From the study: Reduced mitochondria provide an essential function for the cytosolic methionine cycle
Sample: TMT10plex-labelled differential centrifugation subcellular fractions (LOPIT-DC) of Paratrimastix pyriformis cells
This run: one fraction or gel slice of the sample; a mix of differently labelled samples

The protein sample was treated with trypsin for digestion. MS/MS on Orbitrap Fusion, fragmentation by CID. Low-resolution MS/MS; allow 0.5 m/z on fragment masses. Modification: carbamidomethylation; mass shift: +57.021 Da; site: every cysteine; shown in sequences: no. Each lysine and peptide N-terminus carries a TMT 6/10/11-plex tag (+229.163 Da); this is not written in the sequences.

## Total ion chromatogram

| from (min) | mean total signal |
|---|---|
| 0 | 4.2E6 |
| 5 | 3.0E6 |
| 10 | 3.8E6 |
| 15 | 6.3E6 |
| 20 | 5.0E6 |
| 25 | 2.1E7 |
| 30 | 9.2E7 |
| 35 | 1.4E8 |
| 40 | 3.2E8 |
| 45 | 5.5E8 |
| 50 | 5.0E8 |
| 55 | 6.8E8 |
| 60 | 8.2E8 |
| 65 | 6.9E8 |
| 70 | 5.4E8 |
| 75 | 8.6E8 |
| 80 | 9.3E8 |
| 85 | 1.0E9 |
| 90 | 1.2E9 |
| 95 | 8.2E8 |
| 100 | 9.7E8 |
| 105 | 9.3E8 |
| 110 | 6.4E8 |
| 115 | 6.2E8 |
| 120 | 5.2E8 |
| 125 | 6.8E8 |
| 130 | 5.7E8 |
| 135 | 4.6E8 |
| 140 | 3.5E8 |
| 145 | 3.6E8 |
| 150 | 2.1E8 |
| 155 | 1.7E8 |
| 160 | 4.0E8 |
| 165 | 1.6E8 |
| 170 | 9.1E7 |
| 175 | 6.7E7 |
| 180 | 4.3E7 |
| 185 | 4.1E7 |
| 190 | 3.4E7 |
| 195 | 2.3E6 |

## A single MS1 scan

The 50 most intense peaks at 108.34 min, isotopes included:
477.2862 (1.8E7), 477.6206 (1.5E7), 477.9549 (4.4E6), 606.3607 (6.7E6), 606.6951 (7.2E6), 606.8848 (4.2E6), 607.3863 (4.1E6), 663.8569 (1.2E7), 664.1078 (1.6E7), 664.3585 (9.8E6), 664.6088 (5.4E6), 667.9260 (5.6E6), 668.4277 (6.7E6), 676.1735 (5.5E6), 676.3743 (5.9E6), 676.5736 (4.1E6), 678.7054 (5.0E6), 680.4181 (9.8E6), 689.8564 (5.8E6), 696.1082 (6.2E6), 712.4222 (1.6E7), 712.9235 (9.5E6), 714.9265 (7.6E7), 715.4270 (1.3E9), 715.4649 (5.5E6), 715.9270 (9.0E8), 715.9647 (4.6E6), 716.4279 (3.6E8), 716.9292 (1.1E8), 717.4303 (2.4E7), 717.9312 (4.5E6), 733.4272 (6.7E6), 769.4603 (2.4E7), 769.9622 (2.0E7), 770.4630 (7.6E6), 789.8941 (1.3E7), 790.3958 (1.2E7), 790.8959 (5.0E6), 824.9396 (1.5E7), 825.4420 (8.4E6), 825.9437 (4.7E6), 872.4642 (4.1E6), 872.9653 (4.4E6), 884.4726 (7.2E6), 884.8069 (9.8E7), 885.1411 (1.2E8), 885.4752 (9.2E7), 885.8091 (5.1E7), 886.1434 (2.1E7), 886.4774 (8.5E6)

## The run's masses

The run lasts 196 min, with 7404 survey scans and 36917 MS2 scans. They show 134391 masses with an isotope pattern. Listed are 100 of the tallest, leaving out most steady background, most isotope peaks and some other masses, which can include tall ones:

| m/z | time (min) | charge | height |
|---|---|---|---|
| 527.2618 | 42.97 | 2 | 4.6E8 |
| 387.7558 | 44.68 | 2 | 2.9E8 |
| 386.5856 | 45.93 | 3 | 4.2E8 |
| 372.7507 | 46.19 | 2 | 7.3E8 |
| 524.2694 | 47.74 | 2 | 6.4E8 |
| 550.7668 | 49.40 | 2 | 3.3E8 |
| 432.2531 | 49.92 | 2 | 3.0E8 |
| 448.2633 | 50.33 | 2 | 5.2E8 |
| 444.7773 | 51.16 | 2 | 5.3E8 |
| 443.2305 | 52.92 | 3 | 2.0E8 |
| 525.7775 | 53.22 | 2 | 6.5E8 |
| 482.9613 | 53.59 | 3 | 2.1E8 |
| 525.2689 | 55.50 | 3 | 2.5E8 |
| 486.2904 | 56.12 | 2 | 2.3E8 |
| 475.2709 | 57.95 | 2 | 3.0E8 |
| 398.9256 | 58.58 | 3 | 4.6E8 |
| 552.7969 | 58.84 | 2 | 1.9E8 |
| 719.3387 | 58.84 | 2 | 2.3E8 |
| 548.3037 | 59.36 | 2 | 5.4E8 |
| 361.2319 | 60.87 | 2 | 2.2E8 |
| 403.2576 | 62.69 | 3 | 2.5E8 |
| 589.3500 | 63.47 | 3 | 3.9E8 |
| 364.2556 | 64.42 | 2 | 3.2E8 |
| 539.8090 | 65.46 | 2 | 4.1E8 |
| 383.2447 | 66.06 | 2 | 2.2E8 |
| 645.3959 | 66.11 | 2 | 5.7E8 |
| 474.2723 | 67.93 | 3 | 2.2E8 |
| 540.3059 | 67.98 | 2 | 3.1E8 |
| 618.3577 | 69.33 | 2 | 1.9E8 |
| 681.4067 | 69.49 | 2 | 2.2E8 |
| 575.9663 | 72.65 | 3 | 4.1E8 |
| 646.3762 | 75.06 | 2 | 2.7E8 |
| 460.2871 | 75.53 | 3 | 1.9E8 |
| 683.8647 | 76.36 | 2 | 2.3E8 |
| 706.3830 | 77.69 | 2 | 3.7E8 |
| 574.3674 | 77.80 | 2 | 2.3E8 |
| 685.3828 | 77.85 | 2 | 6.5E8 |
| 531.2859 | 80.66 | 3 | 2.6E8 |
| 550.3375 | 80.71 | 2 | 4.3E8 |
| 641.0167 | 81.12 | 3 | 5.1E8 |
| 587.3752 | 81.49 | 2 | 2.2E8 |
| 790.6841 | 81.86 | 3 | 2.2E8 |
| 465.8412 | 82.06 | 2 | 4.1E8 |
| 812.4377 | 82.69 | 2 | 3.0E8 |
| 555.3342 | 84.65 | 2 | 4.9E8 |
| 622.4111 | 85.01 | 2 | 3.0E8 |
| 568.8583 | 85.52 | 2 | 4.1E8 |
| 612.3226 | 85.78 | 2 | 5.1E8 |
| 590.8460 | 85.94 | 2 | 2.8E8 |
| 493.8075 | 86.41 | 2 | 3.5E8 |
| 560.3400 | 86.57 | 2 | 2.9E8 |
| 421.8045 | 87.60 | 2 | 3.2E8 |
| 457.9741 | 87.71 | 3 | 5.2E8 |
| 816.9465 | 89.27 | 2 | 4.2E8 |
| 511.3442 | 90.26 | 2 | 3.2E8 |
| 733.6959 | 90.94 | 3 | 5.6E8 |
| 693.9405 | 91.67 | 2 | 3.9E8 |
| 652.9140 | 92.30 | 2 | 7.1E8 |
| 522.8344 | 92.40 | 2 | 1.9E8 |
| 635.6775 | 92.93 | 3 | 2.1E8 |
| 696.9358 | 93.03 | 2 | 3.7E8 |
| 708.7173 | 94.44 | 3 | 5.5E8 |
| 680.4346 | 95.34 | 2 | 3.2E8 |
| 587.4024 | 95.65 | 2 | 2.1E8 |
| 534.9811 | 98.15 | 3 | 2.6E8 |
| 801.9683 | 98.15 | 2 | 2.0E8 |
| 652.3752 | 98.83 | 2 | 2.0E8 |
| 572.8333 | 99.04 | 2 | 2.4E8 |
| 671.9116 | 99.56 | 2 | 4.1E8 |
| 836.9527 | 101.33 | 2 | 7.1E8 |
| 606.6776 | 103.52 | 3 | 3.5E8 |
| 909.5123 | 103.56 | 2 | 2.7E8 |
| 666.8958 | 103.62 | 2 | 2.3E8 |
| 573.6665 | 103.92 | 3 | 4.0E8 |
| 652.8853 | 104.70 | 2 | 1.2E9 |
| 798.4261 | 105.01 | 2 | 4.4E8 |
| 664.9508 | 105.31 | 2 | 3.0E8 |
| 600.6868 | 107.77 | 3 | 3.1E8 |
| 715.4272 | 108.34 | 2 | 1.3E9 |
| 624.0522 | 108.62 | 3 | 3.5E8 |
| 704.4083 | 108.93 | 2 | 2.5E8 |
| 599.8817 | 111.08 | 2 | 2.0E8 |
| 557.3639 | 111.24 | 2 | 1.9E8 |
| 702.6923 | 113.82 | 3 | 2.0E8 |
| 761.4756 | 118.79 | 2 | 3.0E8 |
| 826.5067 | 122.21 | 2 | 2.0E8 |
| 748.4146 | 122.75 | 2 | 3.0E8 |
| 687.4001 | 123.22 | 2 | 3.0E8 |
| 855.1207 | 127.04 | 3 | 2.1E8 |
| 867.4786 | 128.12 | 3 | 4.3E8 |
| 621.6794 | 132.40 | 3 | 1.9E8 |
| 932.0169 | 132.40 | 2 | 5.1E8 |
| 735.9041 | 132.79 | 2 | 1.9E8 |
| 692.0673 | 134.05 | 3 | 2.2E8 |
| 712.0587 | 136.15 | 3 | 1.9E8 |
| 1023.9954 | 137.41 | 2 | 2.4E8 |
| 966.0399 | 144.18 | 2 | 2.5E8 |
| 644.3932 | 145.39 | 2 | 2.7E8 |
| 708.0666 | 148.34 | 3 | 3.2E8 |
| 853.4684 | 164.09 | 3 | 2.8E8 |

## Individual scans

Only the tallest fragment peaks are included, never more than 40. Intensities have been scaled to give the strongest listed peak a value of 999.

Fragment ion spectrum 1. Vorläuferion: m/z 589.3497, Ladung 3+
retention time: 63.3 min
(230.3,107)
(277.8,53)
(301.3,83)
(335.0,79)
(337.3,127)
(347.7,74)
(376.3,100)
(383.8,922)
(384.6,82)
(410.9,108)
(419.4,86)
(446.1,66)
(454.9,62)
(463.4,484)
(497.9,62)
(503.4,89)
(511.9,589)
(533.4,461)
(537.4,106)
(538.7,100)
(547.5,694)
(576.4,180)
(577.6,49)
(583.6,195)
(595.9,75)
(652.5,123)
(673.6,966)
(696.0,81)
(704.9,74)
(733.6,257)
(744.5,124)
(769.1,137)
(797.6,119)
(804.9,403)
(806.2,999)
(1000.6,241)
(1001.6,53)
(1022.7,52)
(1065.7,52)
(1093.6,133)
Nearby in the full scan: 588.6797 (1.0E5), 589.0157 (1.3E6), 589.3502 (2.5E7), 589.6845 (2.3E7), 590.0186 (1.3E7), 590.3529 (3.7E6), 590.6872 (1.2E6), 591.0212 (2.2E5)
Fragment ions: y1 +K 376.3 | y2 +S 463.4 | y3 +L 576.4 | y4 +P 673.6 | y4(2+) 337.3 | y5 +A 744.5 | y8 +AAN 1000.6 | y12(2+) 733.6 | b1 +A 301.3 | b3(2+) +PR 277.8 | b5(2+) +PD 383.8 | b6(2+) +A 419.4 | b7(2+) +A 454.9 | b8 +N 1022.7 | b8(2+) 511.9 | b9 +A 1093.6 | b9(2+) 547.5 | b10(2+) +P 595.9 | b11(2+) +L 652.5 | b12(2+) +S 696.0 | b3-NH3 537.4 | parent-H2O(3+) 583.6 | y8 iso1 1001.6
Call: APRPDAANAPLSK - 99%
From: Glycine-rich RNA binding protein (PAPYR_9071, A0ABQ8U990)

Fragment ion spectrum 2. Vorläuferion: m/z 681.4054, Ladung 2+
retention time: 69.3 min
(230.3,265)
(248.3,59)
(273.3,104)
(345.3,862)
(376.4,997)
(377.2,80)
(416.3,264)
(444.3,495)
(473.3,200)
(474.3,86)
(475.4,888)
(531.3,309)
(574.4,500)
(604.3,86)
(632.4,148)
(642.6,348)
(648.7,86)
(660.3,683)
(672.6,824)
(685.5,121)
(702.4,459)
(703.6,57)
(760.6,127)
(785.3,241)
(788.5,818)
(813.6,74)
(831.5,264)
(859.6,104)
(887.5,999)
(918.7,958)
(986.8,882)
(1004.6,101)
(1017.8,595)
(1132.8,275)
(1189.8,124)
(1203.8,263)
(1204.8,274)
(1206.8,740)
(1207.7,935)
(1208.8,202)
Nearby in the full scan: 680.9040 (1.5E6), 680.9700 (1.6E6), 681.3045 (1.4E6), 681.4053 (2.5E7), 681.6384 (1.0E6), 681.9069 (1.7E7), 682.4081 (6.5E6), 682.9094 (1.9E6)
Fragment ions: y1 +K 376.4 | y2 +V 475.4 | y3 +V 574.4 | y4 +Q 702.4 | y5 +E 831.5 | y6 +S 918.7 | y7 +V 1017.8 | b1 +D 345.3 | b2 +V 444.3 | b3 +S 531.3 | b4 +E 660.3 | b5 +Q 788.5 | b6 +V 887.5 | b7 +V 986.8 | y4-NH3 685.5 | y5-H2O 813.6 | a2 416.3 | a4 632.4 | a6 859.6 | parent-H2O(2+) 672.6 | y1 iso1 377.2 | y4 iso1 703.6
Call: DVSEQVVK - 99%
From: 40S ribosomal protein S13 (PAPYR_401, A0ABQ8V238)

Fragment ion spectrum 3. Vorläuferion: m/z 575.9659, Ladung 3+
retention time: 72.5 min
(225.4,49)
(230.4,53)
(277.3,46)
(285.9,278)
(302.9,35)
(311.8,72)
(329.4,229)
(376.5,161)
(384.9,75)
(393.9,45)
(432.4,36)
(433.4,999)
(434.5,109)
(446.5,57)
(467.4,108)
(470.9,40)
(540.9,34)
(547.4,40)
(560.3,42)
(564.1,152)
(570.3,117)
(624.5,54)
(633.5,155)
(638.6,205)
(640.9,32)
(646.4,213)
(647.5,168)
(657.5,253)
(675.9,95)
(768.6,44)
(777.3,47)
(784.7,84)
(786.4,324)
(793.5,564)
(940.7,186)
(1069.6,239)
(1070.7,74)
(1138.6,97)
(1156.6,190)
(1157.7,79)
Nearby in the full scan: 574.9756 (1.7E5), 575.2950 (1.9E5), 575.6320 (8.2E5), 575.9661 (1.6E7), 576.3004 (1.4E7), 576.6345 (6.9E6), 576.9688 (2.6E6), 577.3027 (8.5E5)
Fragment ions: y1 +K 376.5 | y2 +G 433.4 | y3(2+) +H 285.9 | y4 +S 657.5 | y4(2+) 329.4 | y5 +E 786.4 | y5(2+) 393.9 | y6(2+) +F 467.4 | y7(2+) +F 540.9 | y9(2+) +EA 640.9 | b2 +SE 446.5 | b4 +EA 646.4 | b5 +F 793.5 | b6 +F 940.7 | b7 +E 1069.6 | b8 +S 1156.6 | b10(2+) +HG 675.9 | y5-H2O 768.6 | b8-H2O 1138.6 | b9-H2O(2+) 638.6 | a3 547.4 | y2 iso1 434.5 | b7 iso1 1070.7 | b8 iso1 1157.7
Call: SEEAFFESHGK - 99%
From: 60S ribosomal protein L6-B (PAPYR_9642, A0ABQ8UDH0)

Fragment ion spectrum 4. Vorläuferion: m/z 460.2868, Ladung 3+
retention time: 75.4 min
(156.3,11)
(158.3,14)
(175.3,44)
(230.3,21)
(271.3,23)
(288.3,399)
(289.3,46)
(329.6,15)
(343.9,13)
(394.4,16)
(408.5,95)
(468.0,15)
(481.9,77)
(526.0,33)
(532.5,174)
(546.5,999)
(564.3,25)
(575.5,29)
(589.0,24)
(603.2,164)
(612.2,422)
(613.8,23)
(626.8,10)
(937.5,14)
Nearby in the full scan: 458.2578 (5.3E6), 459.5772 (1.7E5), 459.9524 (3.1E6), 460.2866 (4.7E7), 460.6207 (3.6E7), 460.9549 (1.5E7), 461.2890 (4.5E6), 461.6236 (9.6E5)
Fragment ions: y1 +R 175.3 | y2 +L 288.3 | y4 +FE 564.3 | y6(2+) +KE 526.0 | b3(2+) +VKE 408.5 | b4(2+) +F 481.9 | b5(2+) +E 546.5 | b6(2+) +L 603.2 | y2-NH3 271.3
Call: VKEFELR - 99%
From: 60S ribosomal protein L11 (PAPYR_9402, A0ABQ8UFL0)

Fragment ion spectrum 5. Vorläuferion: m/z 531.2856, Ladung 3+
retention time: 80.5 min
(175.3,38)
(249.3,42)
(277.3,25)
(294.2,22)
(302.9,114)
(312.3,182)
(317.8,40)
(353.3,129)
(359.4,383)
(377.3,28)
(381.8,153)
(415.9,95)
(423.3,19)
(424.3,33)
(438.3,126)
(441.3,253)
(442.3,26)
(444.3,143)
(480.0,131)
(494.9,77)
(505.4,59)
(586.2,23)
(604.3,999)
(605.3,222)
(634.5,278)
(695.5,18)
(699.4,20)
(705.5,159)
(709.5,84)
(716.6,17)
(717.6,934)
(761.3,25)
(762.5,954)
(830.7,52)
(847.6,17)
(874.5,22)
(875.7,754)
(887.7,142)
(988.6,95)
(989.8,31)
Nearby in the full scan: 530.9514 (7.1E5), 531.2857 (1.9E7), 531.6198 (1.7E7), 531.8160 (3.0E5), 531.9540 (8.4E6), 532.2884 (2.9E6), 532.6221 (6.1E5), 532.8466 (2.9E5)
Fragment ions: y1 +R 175.3 | y2 +H 312.3 | y3 +E 441.3 | y4 +Y 604.3 | y4(2+) 302.9 | y5 +I 717.6 | y5(2+) 359.4 | y6 +I 830.7 | y6(2+) 415.9 | y7 +G 887.7 | y7(2+) 444.3 | y8(2+) +A 480.0 | b1 +F 377.3 | b2 +Q 505.4 | b3 +E 634.5 | b3(2+) 317.8 | b4 +A 705.5 | b4(2+) 353.3 | b5 +G 762.5 | b5(2+) 381.8 | b6 +I 875.7 | b6(2+) 438.3 | b7 +I 988.6 | b7(2+) 494.9 | b10(2+) +YEH 709.5 | y2-H2O 294.2 | y3-NH3 424.3 | y3 iso1 442.3 | y4 iso1 605.3 | b7 iso1 989.8
Call: FQEAGIIYEHR - 99%
From: Isocitrate dehydrogenase [NADP] (PAPYR_1538, A0ABQ8USP9)

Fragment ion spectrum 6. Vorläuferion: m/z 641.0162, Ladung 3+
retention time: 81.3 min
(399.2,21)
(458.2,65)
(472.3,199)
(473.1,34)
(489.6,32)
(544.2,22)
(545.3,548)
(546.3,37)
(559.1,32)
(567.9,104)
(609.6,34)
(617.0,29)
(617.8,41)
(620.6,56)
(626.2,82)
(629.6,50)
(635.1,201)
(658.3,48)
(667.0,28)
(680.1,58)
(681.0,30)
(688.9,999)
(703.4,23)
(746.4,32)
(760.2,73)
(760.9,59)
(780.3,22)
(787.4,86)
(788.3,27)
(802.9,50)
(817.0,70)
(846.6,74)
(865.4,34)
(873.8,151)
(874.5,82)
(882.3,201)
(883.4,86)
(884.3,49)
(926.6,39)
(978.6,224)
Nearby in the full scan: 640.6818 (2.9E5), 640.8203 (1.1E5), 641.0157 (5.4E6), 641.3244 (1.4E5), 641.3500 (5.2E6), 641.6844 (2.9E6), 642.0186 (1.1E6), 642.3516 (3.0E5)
Fragment ions: y6 780.3 | y8 +PT 978.6 | y9(2+) +R 567.9 | y11(2+) +IE 688.9 | y12(2+) +D 746.4 | y13(2+) +L 802.9 | b3 +SLD 545.3 | b5 +IE 787.4 | b6(2+) +R 472.3 | b10(2+) 703.4 | b12(2+) +NL 817.0 | b13(2+) +N 873.8 | b6-NH3 926.6 | parent-H2O(3+) 635.1 | b3 iso1 546.3 | b5 iso1 788.3
Call: SLDIERPTYTNLNR - 99%
From: Tubulin alpha chain (PAPYR_3322, A0ABQ8UMB2)

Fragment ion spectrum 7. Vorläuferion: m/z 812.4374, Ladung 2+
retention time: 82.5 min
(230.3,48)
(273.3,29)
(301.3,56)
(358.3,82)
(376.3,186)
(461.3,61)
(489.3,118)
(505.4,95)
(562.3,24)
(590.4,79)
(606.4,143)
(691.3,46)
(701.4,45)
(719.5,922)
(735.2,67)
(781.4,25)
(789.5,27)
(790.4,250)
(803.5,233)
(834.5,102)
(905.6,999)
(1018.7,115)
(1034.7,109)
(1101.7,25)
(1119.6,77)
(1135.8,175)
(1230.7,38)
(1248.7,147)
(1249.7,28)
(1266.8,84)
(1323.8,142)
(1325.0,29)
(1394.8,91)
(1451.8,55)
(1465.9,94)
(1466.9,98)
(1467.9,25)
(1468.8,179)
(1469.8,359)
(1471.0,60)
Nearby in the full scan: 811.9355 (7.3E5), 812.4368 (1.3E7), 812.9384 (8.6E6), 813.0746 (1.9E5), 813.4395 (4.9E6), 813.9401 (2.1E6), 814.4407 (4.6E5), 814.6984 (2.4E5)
Fragment ions: y1 +K 376.3 | y2 +E 505.4 | y3 +T 606.4 | y4 +L 719.5 | y5 +D 834.5 | y6 +A 905.6 | y7 +E 1034.7 | y8 +T 1135.8 | y9 +M 1266.8 | y10 +G 1323.8 | b1 +A 301.3 | b2 +G 358.3 | b3 +M 489.3 | b4 +T 590.4 | b6 +EA 790.4 | b8 +DL 1018.7 | b9 +T 1119.6 | b10 +E 1248.7 | b9-H2O 1101.7 | b10-H2O 1230.7 | a1 273.3 | a3 461.3 | a4 562.3 | parent-H2O(2+) 803.5
Call: AGMTEADLTEK - 99%
From: 60S ribosomal protein L3 (PAPYR_9099, A0ABQ8UBZ4)

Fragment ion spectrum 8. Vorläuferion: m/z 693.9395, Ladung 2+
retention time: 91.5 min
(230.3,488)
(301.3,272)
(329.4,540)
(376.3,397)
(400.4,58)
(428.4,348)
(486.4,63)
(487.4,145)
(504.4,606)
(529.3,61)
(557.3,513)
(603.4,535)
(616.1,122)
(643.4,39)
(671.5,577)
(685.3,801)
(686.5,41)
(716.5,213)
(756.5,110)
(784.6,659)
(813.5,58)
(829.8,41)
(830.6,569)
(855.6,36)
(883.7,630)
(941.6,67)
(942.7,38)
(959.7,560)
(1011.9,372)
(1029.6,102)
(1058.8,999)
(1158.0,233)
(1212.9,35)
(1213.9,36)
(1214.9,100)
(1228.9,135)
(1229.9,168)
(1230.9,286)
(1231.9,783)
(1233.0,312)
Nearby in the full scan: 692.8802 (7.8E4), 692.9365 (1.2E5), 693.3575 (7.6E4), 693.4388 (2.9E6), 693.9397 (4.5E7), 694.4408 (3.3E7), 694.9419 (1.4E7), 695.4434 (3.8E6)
Fragment ions: y1 +K 376.3 | y2 +Q 504.4 | y3 +V 603.4 | y4 +L 716.5 | y5 +N 830.6 | y6 +E 959.7 | y7 +V 1058.8 | b1 +V 329.4 | b2 +V 428.4 | b3 +E 557.3 | b4 +N 671.5 | b5 +L 784.6 | b6 +V 883.7 | b7 +Q 1011.9 | y2-H2O 486.4 | y2-NH3 487.4 | y5-NH3 813.5 | y6-H2O 941.6 | a1 301.3 | a2 400.4 | a3 529.3 | a4 643.4 | a5 756.5 | a6 855.6 | parent-H2O(2+) 685.3
Call: VVENLVQK - 99%
From: Phosphoglycerate kinase (PGK, A0SNX2)

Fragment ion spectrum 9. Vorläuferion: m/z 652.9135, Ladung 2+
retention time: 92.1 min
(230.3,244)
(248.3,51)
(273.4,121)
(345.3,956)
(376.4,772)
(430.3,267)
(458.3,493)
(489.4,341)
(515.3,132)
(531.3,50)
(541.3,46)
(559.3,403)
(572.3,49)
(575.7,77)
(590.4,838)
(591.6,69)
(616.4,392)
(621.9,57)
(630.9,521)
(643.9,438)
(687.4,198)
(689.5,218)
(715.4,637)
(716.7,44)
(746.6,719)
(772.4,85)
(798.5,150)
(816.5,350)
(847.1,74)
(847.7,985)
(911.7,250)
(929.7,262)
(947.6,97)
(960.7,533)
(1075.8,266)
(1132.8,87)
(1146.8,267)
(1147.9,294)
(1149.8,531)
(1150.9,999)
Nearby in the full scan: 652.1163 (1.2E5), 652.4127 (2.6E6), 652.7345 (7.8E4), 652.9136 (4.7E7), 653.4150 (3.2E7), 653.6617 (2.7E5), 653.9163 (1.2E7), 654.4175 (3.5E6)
Fragment ions: y1 +K 376.4 | y2 +I 489.4 | y3 +T 590.4 | y4 +V 689.5 | y5 +G 746.6 | y6 +T 847.7 | y7 +I 960.7 | b1 +D 345.3 | b2 +I 458.3 | b3 +T 559.3 | b4 +G 616.4 | b5 +V 715.4 | b6 +T 816.5 | b7 +I 929.7 | y3-H2O 572.3 | b3-H2O 541.3 | b6-H2O 798.5 | b7-H2O 911.7 | a2 430.3 | a3 531.3 | a5 687.4 | parent-H2O(2+) 643.9 | y3 iso1 591.6
Call: DITGVTIK - 99%
From: Large subunit ribosomal protein L38e (PAPYR_7711, A0ABQ8UC90)

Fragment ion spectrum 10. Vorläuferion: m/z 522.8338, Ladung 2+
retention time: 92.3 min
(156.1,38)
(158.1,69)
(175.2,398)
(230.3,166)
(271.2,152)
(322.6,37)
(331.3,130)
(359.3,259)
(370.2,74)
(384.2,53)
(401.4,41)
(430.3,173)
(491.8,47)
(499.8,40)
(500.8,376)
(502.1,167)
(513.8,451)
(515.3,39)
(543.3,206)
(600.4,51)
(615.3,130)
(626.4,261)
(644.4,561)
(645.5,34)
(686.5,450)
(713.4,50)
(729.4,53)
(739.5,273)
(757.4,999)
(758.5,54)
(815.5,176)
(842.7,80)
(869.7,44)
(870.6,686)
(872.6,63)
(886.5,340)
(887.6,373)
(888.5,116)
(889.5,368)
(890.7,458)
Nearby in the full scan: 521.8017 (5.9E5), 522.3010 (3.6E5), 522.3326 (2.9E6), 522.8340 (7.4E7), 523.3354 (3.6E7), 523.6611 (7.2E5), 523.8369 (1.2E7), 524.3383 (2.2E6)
Fragment ions: y1 +R 175.2 | y3 +LL 401.4 | y5 +LT 615.3 | y6 +A 686.5 | b1 +E 359.3 | b2 +A 430.3 | b3 +L 543.3 | b4 +T 644.4 | b5 +L 757.4 | b6 +L 870.6 | y1-NH3 158.1 | y2-NH3 271.2 | y3-NH3 384.2 | b4-H2O 626.4 | b5-H2O 739.5 | a1 331.3 | a3 515.3 | a5 729.4 | parent-H2O(2+) 513.8 | b4 iso1 645.5 | b5 iso1 758.5
Call: EALTLLR - 99%
From: Response regulator (PAPYR_5557, A0ABQ8UH70)

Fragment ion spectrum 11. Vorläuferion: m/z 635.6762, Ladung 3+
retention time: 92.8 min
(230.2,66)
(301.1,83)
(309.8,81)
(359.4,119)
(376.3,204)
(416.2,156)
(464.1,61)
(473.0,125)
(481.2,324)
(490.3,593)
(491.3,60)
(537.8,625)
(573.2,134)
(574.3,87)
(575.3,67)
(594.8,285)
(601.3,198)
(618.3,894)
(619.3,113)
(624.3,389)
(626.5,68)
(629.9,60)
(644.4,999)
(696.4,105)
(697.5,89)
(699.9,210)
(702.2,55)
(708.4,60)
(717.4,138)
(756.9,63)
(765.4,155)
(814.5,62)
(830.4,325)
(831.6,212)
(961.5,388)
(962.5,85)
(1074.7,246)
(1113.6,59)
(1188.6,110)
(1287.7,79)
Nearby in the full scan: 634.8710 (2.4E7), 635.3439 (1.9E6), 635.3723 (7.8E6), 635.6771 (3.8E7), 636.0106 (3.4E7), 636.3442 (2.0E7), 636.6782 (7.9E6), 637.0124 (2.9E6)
Fragment ions: y1 +K 376.3 | y2 +N 490.3 | y3 +Q 618.3 | y3(2+) 309.8 | y4 +V 717.4 | y6(2+) +LN 473.0 | b3 +EVD 573.2 | b4 +E 702.2 | b5 +Q 830.4 | b6 +M 961.5 | b6(2+) 481.2 | b7 +L 1074.7 | b7(2+) 537.8 | b8 +N 1188.6 | b8(2+) 594.8 | b9 +V 1287.7 | b9(2+) 644.4 | b10(2+) +Q 708.4 | y3-NH3 601.3 | y5-NH3 814.5 | b1 or y4(2+) 359.4 | y5(2+) or b5(2+) 416.2 | parent-H2O(3+) 629.9 | y2 iso1 491.3 | y3 iso1 619.3 | b6 iso1 962.5
Call: EVDEQMLNVQNK - 99%
From: Tubulin beta chain (PAPYR_744, A0ABQ8UUD6)

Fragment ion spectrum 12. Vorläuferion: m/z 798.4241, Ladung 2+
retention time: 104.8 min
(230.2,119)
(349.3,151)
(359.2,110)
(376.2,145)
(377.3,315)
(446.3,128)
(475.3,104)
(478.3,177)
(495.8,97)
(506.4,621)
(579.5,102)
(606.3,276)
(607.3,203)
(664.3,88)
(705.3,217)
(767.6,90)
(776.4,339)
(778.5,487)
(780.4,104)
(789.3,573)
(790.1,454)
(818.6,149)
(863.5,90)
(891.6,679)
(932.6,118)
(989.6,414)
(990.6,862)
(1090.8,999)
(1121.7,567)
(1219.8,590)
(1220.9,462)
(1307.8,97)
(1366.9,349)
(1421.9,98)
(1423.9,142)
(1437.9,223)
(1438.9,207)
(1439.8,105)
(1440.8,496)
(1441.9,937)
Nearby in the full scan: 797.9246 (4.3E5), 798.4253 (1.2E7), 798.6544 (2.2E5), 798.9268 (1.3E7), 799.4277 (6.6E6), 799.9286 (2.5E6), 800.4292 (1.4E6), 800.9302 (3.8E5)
Fragment ions: y4 376.2 | y5 +V 475.3 | y6 +M 606.3 | y7 +V 705.3 | y8 +L 818.6 | y9 +N 932.6 | y10 +G 989.6 | y11 +T 1090.8 | y12 +E 1219.8 | b1 +F 377.3 | b2 +E 506.4 | b4 +TG 664.3 | b5 +N 778.5 | b6 +L 891.6 | b7 +V 990.6 | b8 +M 1121.7 | b10 +VS 1307.8 | b12 +GG 1421.9 | y4-NH3 359.2 | a1 349.3 | a2 478.3 | a3 579.5 | parent-H2O(2+) 789.3 | y12 iso1 1220.9
Call: FETGNLVMVSGGR - 99%
From: 40S ribosomal protein S4 (PAPYR_1724, A0ABQ8UVP0)

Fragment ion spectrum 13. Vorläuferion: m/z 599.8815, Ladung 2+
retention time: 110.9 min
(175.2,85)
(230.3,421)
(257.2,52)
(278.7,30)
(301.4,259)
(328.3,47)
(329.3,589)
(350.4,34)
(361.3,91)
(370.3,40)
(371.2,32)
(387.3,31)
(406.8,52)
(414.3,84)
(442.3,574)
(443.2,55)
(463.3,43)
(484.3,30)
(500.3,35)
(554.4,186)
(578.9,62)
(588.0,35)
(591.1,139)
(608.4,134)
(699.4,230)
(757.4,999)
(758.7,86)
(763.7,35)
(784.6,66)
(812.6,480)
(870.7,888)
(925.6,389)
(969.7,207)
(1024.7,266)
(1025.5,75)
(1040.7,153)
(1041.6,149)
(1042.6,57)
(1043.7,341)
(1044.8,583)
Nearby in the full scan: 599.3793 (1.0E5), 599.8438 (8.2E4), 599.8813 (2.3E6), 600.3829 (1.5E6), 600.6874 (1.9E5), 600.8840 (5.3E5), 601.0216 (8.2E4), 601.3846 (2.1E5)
Fragment ions: y1 +R 175.2 | y3 +IV 387.3 | y4 +I 500.3 | y6 +PC 757.4 | y7 +L 870.7 | b1 +V 329.3 | b2 +L 442.3 | b4 +PC 699.4 | b5 +I 812.6 | b6 +I 925.6 | b7 +V 1024.7 | y2-NH3 257.2 | y3-NH3 370.3 | a1 301.4 | a2 414.3 | a5 784.6 | parent-H2O(2+) 591.1 | b2 iso1 443.2
Call: VLPCIIVR - 90%; VIPCILVR - 5%
From: 60S ribosomal protein L23 (PAPYR_3987, A0ABQ8UN69)

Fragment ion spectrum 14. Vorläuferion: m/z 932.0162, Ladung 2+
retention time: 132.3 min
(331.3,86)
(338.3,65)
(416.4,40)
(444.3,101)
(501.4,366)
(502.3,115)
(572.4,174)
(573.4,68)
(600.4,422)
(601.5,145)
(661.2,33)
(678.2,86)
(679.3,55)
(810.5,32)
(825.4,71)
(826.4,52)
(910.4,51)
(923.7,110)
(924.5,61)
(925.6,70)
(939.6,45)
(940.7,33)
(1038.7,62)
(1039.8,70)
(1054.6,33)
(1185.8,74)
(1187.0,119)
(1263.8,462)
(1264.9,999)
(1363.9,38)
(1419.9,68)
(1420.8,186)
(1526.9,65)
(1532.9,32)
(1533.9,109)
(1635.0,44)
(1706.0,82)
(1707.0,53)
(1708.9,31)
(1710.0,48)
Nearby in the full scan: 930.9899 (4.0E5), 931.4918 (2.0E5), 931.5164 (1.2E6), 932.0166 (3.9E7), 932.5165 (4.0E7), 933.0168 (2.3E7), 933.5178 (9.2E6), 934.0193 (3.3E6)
Fragment ions: y2 +YR 338.3 | y5 +PNE 678.2 | y6 +F 825.4 | y10 1263.8 | y12 +GV 1419.9 | y13 +I 1532.9 | b1 +T 331.3 | b2 +I 444.3 | b3 +G 501.4 | b4 +V 600.4 | b6 +PL 810.5 | b7 +E 939.6 | b8 +V 1038.7 | b9 +F 1185.8 | b10-H2O 1264.9 | a2 416.4 | a4 572.4 | b3 iso1 502.3 | b4 iso1 601.5 | b7 iso1 940.7
Call: TIGVPLEVFPNEYR - 99%
From: NAD(P) transhydrogenase, mitochondrial (PAPYR_8461, B0F474)

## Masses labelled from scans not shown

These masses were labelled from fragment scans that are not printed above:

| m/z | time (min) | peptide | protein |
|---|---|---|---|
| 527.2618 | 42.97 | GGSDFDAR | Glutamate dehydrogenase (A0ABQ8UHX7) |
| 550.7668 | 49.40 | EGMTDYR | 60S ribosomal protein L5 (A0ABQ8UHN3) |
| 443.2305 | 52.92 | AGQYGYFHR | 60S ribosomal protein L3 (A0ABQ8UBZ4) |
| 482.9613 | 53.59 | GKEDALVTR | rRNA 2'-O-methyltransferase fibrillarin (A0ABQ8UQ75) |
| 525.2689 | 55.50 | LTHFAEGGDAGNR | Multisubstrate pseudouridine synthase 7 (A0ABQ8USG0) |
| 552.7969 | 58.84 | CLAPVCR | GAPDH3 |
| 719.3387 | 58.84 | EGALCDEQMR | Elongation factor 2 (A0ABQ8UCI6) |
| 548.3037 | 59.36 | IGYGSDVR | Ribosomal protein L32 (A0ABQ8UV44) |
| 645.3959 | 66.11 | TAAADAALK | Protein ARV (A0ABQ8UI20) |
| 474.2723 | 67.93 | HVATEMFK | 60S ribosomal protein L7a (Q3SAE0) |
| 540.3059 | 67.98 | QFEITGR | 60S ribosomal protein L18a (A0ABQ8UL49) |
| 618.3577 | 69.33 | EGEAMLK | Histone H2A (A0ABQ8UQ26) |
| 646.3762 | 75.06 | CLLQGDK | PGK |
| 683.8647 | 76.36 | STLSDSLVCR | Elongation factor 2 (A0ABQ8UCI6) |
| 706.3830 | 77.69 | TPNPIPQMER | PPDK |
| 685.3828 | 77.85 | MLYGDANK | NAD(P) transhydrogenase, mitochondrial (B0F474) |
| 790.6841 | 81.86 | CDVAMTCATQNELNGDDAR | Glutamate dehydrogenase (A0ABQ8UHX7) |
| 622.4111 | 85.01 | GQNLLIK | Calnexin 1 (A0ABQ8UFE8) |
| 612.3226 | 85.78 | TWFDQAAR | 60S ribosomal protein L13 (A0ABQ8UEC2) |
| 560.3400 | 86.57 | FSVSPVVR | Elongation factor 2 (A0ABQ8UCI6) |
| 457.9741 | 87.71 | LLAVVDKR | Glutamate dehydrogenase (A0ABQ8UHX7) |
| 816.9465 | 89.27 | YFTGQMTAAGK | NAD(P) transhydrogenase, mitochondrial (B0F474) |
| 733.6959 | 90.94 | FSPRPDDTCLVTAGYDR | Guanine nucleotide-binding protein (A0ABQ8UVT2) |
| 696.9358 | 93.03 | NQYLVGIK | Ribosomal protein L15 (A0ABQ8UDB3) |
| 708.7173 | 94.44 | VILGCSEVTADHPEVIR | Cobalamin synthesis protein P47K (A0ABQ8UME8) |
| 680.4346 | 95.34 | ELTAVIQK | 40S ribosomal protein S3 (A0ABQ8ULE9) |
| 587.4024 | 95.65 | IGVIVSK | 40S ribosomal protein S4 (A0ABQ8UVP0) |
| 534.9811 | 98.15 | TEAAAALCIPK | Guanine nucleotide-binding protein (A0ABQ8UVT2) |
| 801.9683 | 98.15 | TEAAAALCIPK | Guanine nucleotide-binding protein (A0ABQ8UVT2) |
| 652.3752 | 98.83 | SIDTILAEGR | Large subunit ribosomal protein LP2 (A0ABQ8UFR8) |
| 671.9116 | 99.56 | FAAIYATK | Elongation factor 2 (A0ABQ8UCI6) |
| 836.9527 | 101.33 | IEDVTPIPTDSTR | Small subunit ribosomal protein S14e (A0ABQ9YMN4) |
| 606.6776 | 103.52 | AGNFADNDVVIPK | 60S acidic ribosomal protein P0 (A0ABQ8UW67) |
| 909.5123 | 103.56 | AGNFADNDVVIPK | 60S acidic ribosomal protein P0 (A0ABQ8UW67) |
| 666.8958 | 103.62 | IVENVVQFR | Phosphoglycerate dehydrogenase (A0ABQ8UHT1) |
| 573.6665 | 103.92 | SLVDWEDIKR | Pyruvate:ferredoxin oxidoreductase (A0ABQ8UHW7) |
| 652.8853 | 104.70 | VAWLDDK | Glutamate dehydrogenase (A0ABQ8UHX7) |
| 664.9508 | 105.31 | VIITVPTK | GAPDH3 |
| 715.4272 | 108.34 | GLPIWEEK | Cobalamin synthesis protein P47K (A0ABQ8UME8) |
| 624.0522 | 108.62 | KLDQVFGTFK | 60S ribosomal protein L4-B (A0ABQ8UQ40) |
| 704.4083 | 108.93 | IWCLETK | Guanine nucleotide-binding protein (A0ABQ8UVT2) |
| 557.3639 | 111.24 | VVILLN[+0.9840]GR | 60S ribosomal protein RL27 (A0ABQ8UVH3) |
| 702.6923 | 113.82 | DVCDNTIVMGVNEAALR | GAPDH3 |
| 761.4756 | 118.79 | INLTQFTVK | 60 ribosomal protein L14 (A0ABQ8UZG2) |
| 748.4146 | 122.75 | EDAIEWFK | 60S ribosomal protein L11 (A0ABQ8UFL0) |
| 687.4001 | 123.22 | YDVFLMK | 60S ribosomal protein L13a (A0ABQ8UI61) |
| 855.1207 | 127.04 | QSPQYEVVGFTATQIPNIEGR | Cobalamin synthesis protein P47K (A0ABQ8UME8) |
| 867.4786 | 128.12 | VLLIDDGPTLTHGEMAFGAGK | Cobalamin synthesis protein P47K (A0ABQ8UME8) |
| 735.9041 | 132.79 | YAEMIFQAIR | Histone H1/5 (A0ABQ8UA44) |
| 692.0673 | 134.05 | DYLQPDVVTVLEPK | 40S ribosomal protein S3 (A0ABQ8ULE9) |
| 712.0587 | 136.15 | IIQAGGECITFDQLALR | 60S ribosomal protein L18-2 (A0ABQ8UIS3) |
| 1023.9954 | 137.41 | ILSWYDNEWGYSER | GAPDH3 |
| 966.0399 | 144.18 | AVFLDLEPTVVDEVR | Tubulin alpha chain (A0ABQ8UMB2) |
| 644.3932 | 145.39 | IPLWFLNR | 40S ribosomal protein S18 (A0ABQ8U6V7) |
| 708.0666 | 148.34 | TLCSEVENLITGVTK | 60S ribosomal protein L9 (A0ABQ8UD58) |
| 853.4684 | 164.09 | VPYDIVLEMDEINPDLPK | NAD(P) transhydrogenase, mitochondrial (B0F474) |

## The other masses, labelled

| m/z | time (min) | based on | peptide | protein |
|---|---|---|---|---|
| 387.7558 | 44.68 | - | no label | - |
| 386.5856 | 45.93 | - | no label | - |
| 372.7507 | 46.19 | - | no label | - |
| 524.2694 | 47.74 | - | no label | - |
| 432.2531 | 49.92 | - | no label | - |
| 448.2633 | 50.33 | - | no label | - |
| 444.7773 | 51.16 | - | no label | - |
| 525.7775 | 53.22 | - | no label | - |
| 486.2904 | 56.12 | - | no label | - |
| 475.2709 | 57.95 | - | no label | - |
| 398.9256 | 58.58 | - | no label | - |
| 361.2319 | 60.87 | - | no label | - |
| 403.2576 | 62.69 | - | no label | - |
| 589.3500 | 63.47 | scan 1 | APRPDAANAPLSK | Glycine-rich RNA binding protein (A0ABQ8U990) |
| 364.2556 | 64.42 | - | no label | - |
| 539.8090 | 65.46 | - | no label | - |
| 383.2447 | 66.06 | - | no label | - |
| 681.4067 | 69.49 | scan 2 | DVSEQVVK | 40S ribosomal protein S13 (A0ABQ8V238) |
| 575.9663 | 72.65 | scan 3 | SEEAFFESHGK | 60S ribosomal protein L6-B (A0ABQ8UDH0) |
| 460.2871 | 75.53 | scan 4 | VKEFELR | 60S ribosomal protein L11 (A0ABQ8UFL0) |
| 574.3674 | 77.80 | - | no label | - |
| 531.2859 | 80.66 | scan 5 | FQEAGIIYEHR | Isocitrate dehydrogenase [NADP] (A0ABQ8USP9) |
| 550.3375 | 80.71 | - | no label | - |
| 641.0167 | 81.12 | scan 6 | SLDIERPTYTNLNR | Tubulin alpha chain (A0ABQ8UMB2) |
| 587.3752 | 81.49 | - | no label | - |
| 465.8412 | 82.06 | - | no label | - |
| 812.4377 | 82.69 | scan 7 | AGMTEADLTEK | 60S ribosomal protein L3 (A0ABQ8UBZ4) |
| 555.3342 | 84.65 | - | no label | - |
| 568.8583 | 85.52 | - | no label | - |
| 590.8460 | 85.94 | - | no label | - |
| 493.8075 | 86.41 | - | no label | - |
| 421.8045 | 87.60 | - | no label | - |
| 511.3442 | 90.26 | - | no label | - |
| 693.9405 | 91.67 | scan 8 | VVENLVQK | PGK |
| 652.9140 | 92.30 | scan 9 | DITGVTIK | Large subunit ribosomal protein L38e (A0ABQ8UC90) |
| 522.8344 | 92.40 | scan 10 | EALTLLR | Response regulator (A0ABQ8UH70) |
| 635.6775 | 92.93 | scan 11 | EVDEQMLNVQNK | Tubulin beta chain (A0ABQ8UUD6) |
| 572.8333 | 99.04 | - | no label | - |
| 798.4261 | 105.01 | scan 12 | FETGNLVMVSGGR | 40S ribosomal protein S4 (A0ABQ8UVP0) |
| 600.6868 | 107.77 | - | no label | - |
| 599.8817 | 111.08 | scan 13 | VLPCIIVR | 60S ribosomal protein L23 (A0ABQ8UN69) |
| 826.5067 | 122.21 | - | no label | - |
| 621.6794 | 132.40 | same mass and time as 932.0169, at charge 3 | TIGVPLEVFPNEYR | NAD(P) transhydrogenase, mitochondrial (B0F474) |
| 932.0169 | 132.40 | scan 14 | TIGVPLEVFPNEYR | NAD(P) transhydrogenase, mitochondrial (B0F474) |

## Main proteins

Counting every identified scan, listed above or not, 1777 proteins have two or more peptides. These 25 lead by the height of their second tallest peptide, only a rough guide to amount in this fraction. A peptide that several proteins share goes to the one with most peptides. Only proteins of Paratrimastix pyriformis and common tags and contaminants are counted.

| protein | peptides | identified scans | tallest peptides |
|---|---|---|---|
| Cobalamin synthesis protein P47K (PAPYR_6463, A0ABQ8UME8) | 35 | 66 | 1.3E9 5.5E8 4.3E8 |
| Glutamate dehydrogenase (PAPYR_6291, A0ABQ8UHX7) | 51 | 89 | 1.2E9 5.2E8 4.6E8 |
| NAD(P) transhydrogenase, mitochondrial (PAPYR_8461, B0F474) | 64 | 140 | 6.5E8 5.1E8 4.2E8 |
| Tubulin alpha chain (PAPYR_3322, A0ABQ8UMB2) | 36 | 50 | 5.1E8 4.5E8 2.5E8 |
| Elongation factor 2 (PAPYR_8680, A0ABQ8UCI6) | 45 | 105 | 4.1E8 2.9E8 2.3E8 |
| Phosphoglycerate kinase (PGK, A0SNX2) | 32 | 50 | 3.9E8 2.7E8 3.9E7 |
| Guanine nucleotide-binding protein (PAPYR_234, A0ABQ8UVT2) | 18 | 26 | 5.6E8 2.6E8 2.5E8 |
| Glyceraldehyde-3-phosphate dehydrogenase (GAPDH3, A0SNX1) | 25 | 91 | 3.0E8 2.4E8 2.0E8 |
| 40S ribosomal protein S3 (PAPYR_4798, A0ABQ8ULE9) | 16 | 21 | 3.2E8 2.2E8 3.5E7 |
| Tubulin beta chain (PAPYR_744, A0ABQ8UUD6) | 24 | 37 | 3.0E8 2.1E8 1.7E8 |
| 40S ribosomal protein S4 (PAPYR_1724, A0ABQ8UVP0) | 12 | 26 | 4.4E8 2.1E8 4.1E7 |
| 60S ribosomal protein L3 (PAPYR_9099, A0ABQ8UBZ4) | 21 | 42 | 3.0E8 2.0E8 1.6E8 |
| 60S ribosomal protein L11 (PAPYR_9402, A0ABQ8UFL0) | 7 | 8 | 3.0E8 1.9E8 2.6E7 |
| 40S ribosomal protein S13 (PAPYR_401, A0ABQ8V238) | 8 | 12 | 2.2E8 1.6E8 4.9E7 |
| Isocitrate dehydrogenase [NADP] (PAPYR_1538, A0ABQ8USP9) | 22 | 45 | 2.6E8 1.5E8 1.4E8 |
| 60S ribosomal protein L18a (PAPYR_6973, A0ABQ8UL49) | 11 | 28 | 3.1E8 1.5E8 1.2E8 |
| Nucleolin S homeolog (PAPYR_8034, A0ABQ8UBH7) | 20 | 26 | 1.8E8 1.3E8 2.5E7 |
| Multisubstrate pseudouridine synthase 7 (PAPYR_1242, A0ABQ8USG0) | 15 | 17 | 2.5E8 1.2E8 8.1E7 |
| 40S ribosomal protein S24 (PAPYR_10156, A0ABQ8UAR0) | 5 | 11 | 1.3E8 1.2E8 1.3E7 |
| Pyruvate:ferredoxin oxidoreductase (PAPYR_5359, A0ABQ8UHW7) | 65 | 91 | 4.0E8 1.1E8 9.9E7 |
| Pyruvate, phosphate dikinase (PPDK, A0SNX6) | 54 | 88 | 3.7E8 1.1E8 1.1E8 |
| Histone H2A (PAPYR_2295, A0ABQ8UQ26) | 12 | 19 | 1.9E8 1.1E8 5.3E7 |
| 40S ribosomal protein S18 (PAPYR_10026, A0ABQ8U6V7) | 10 | 15 | 2.7E8 1.0E8 1.9E7 |
| Small subunit ribosomal protein S14e (PAPYR_1246, A0ABQ9YMN4) | 8 | 15 | 7.1E8 1.0E8 1.2E7 |
| Aminomethyltransferase (PAPYR_11848, A0ABQ8U2Y0) | 12 | 13 | 1.1E8 9.7E7 3.3E7 |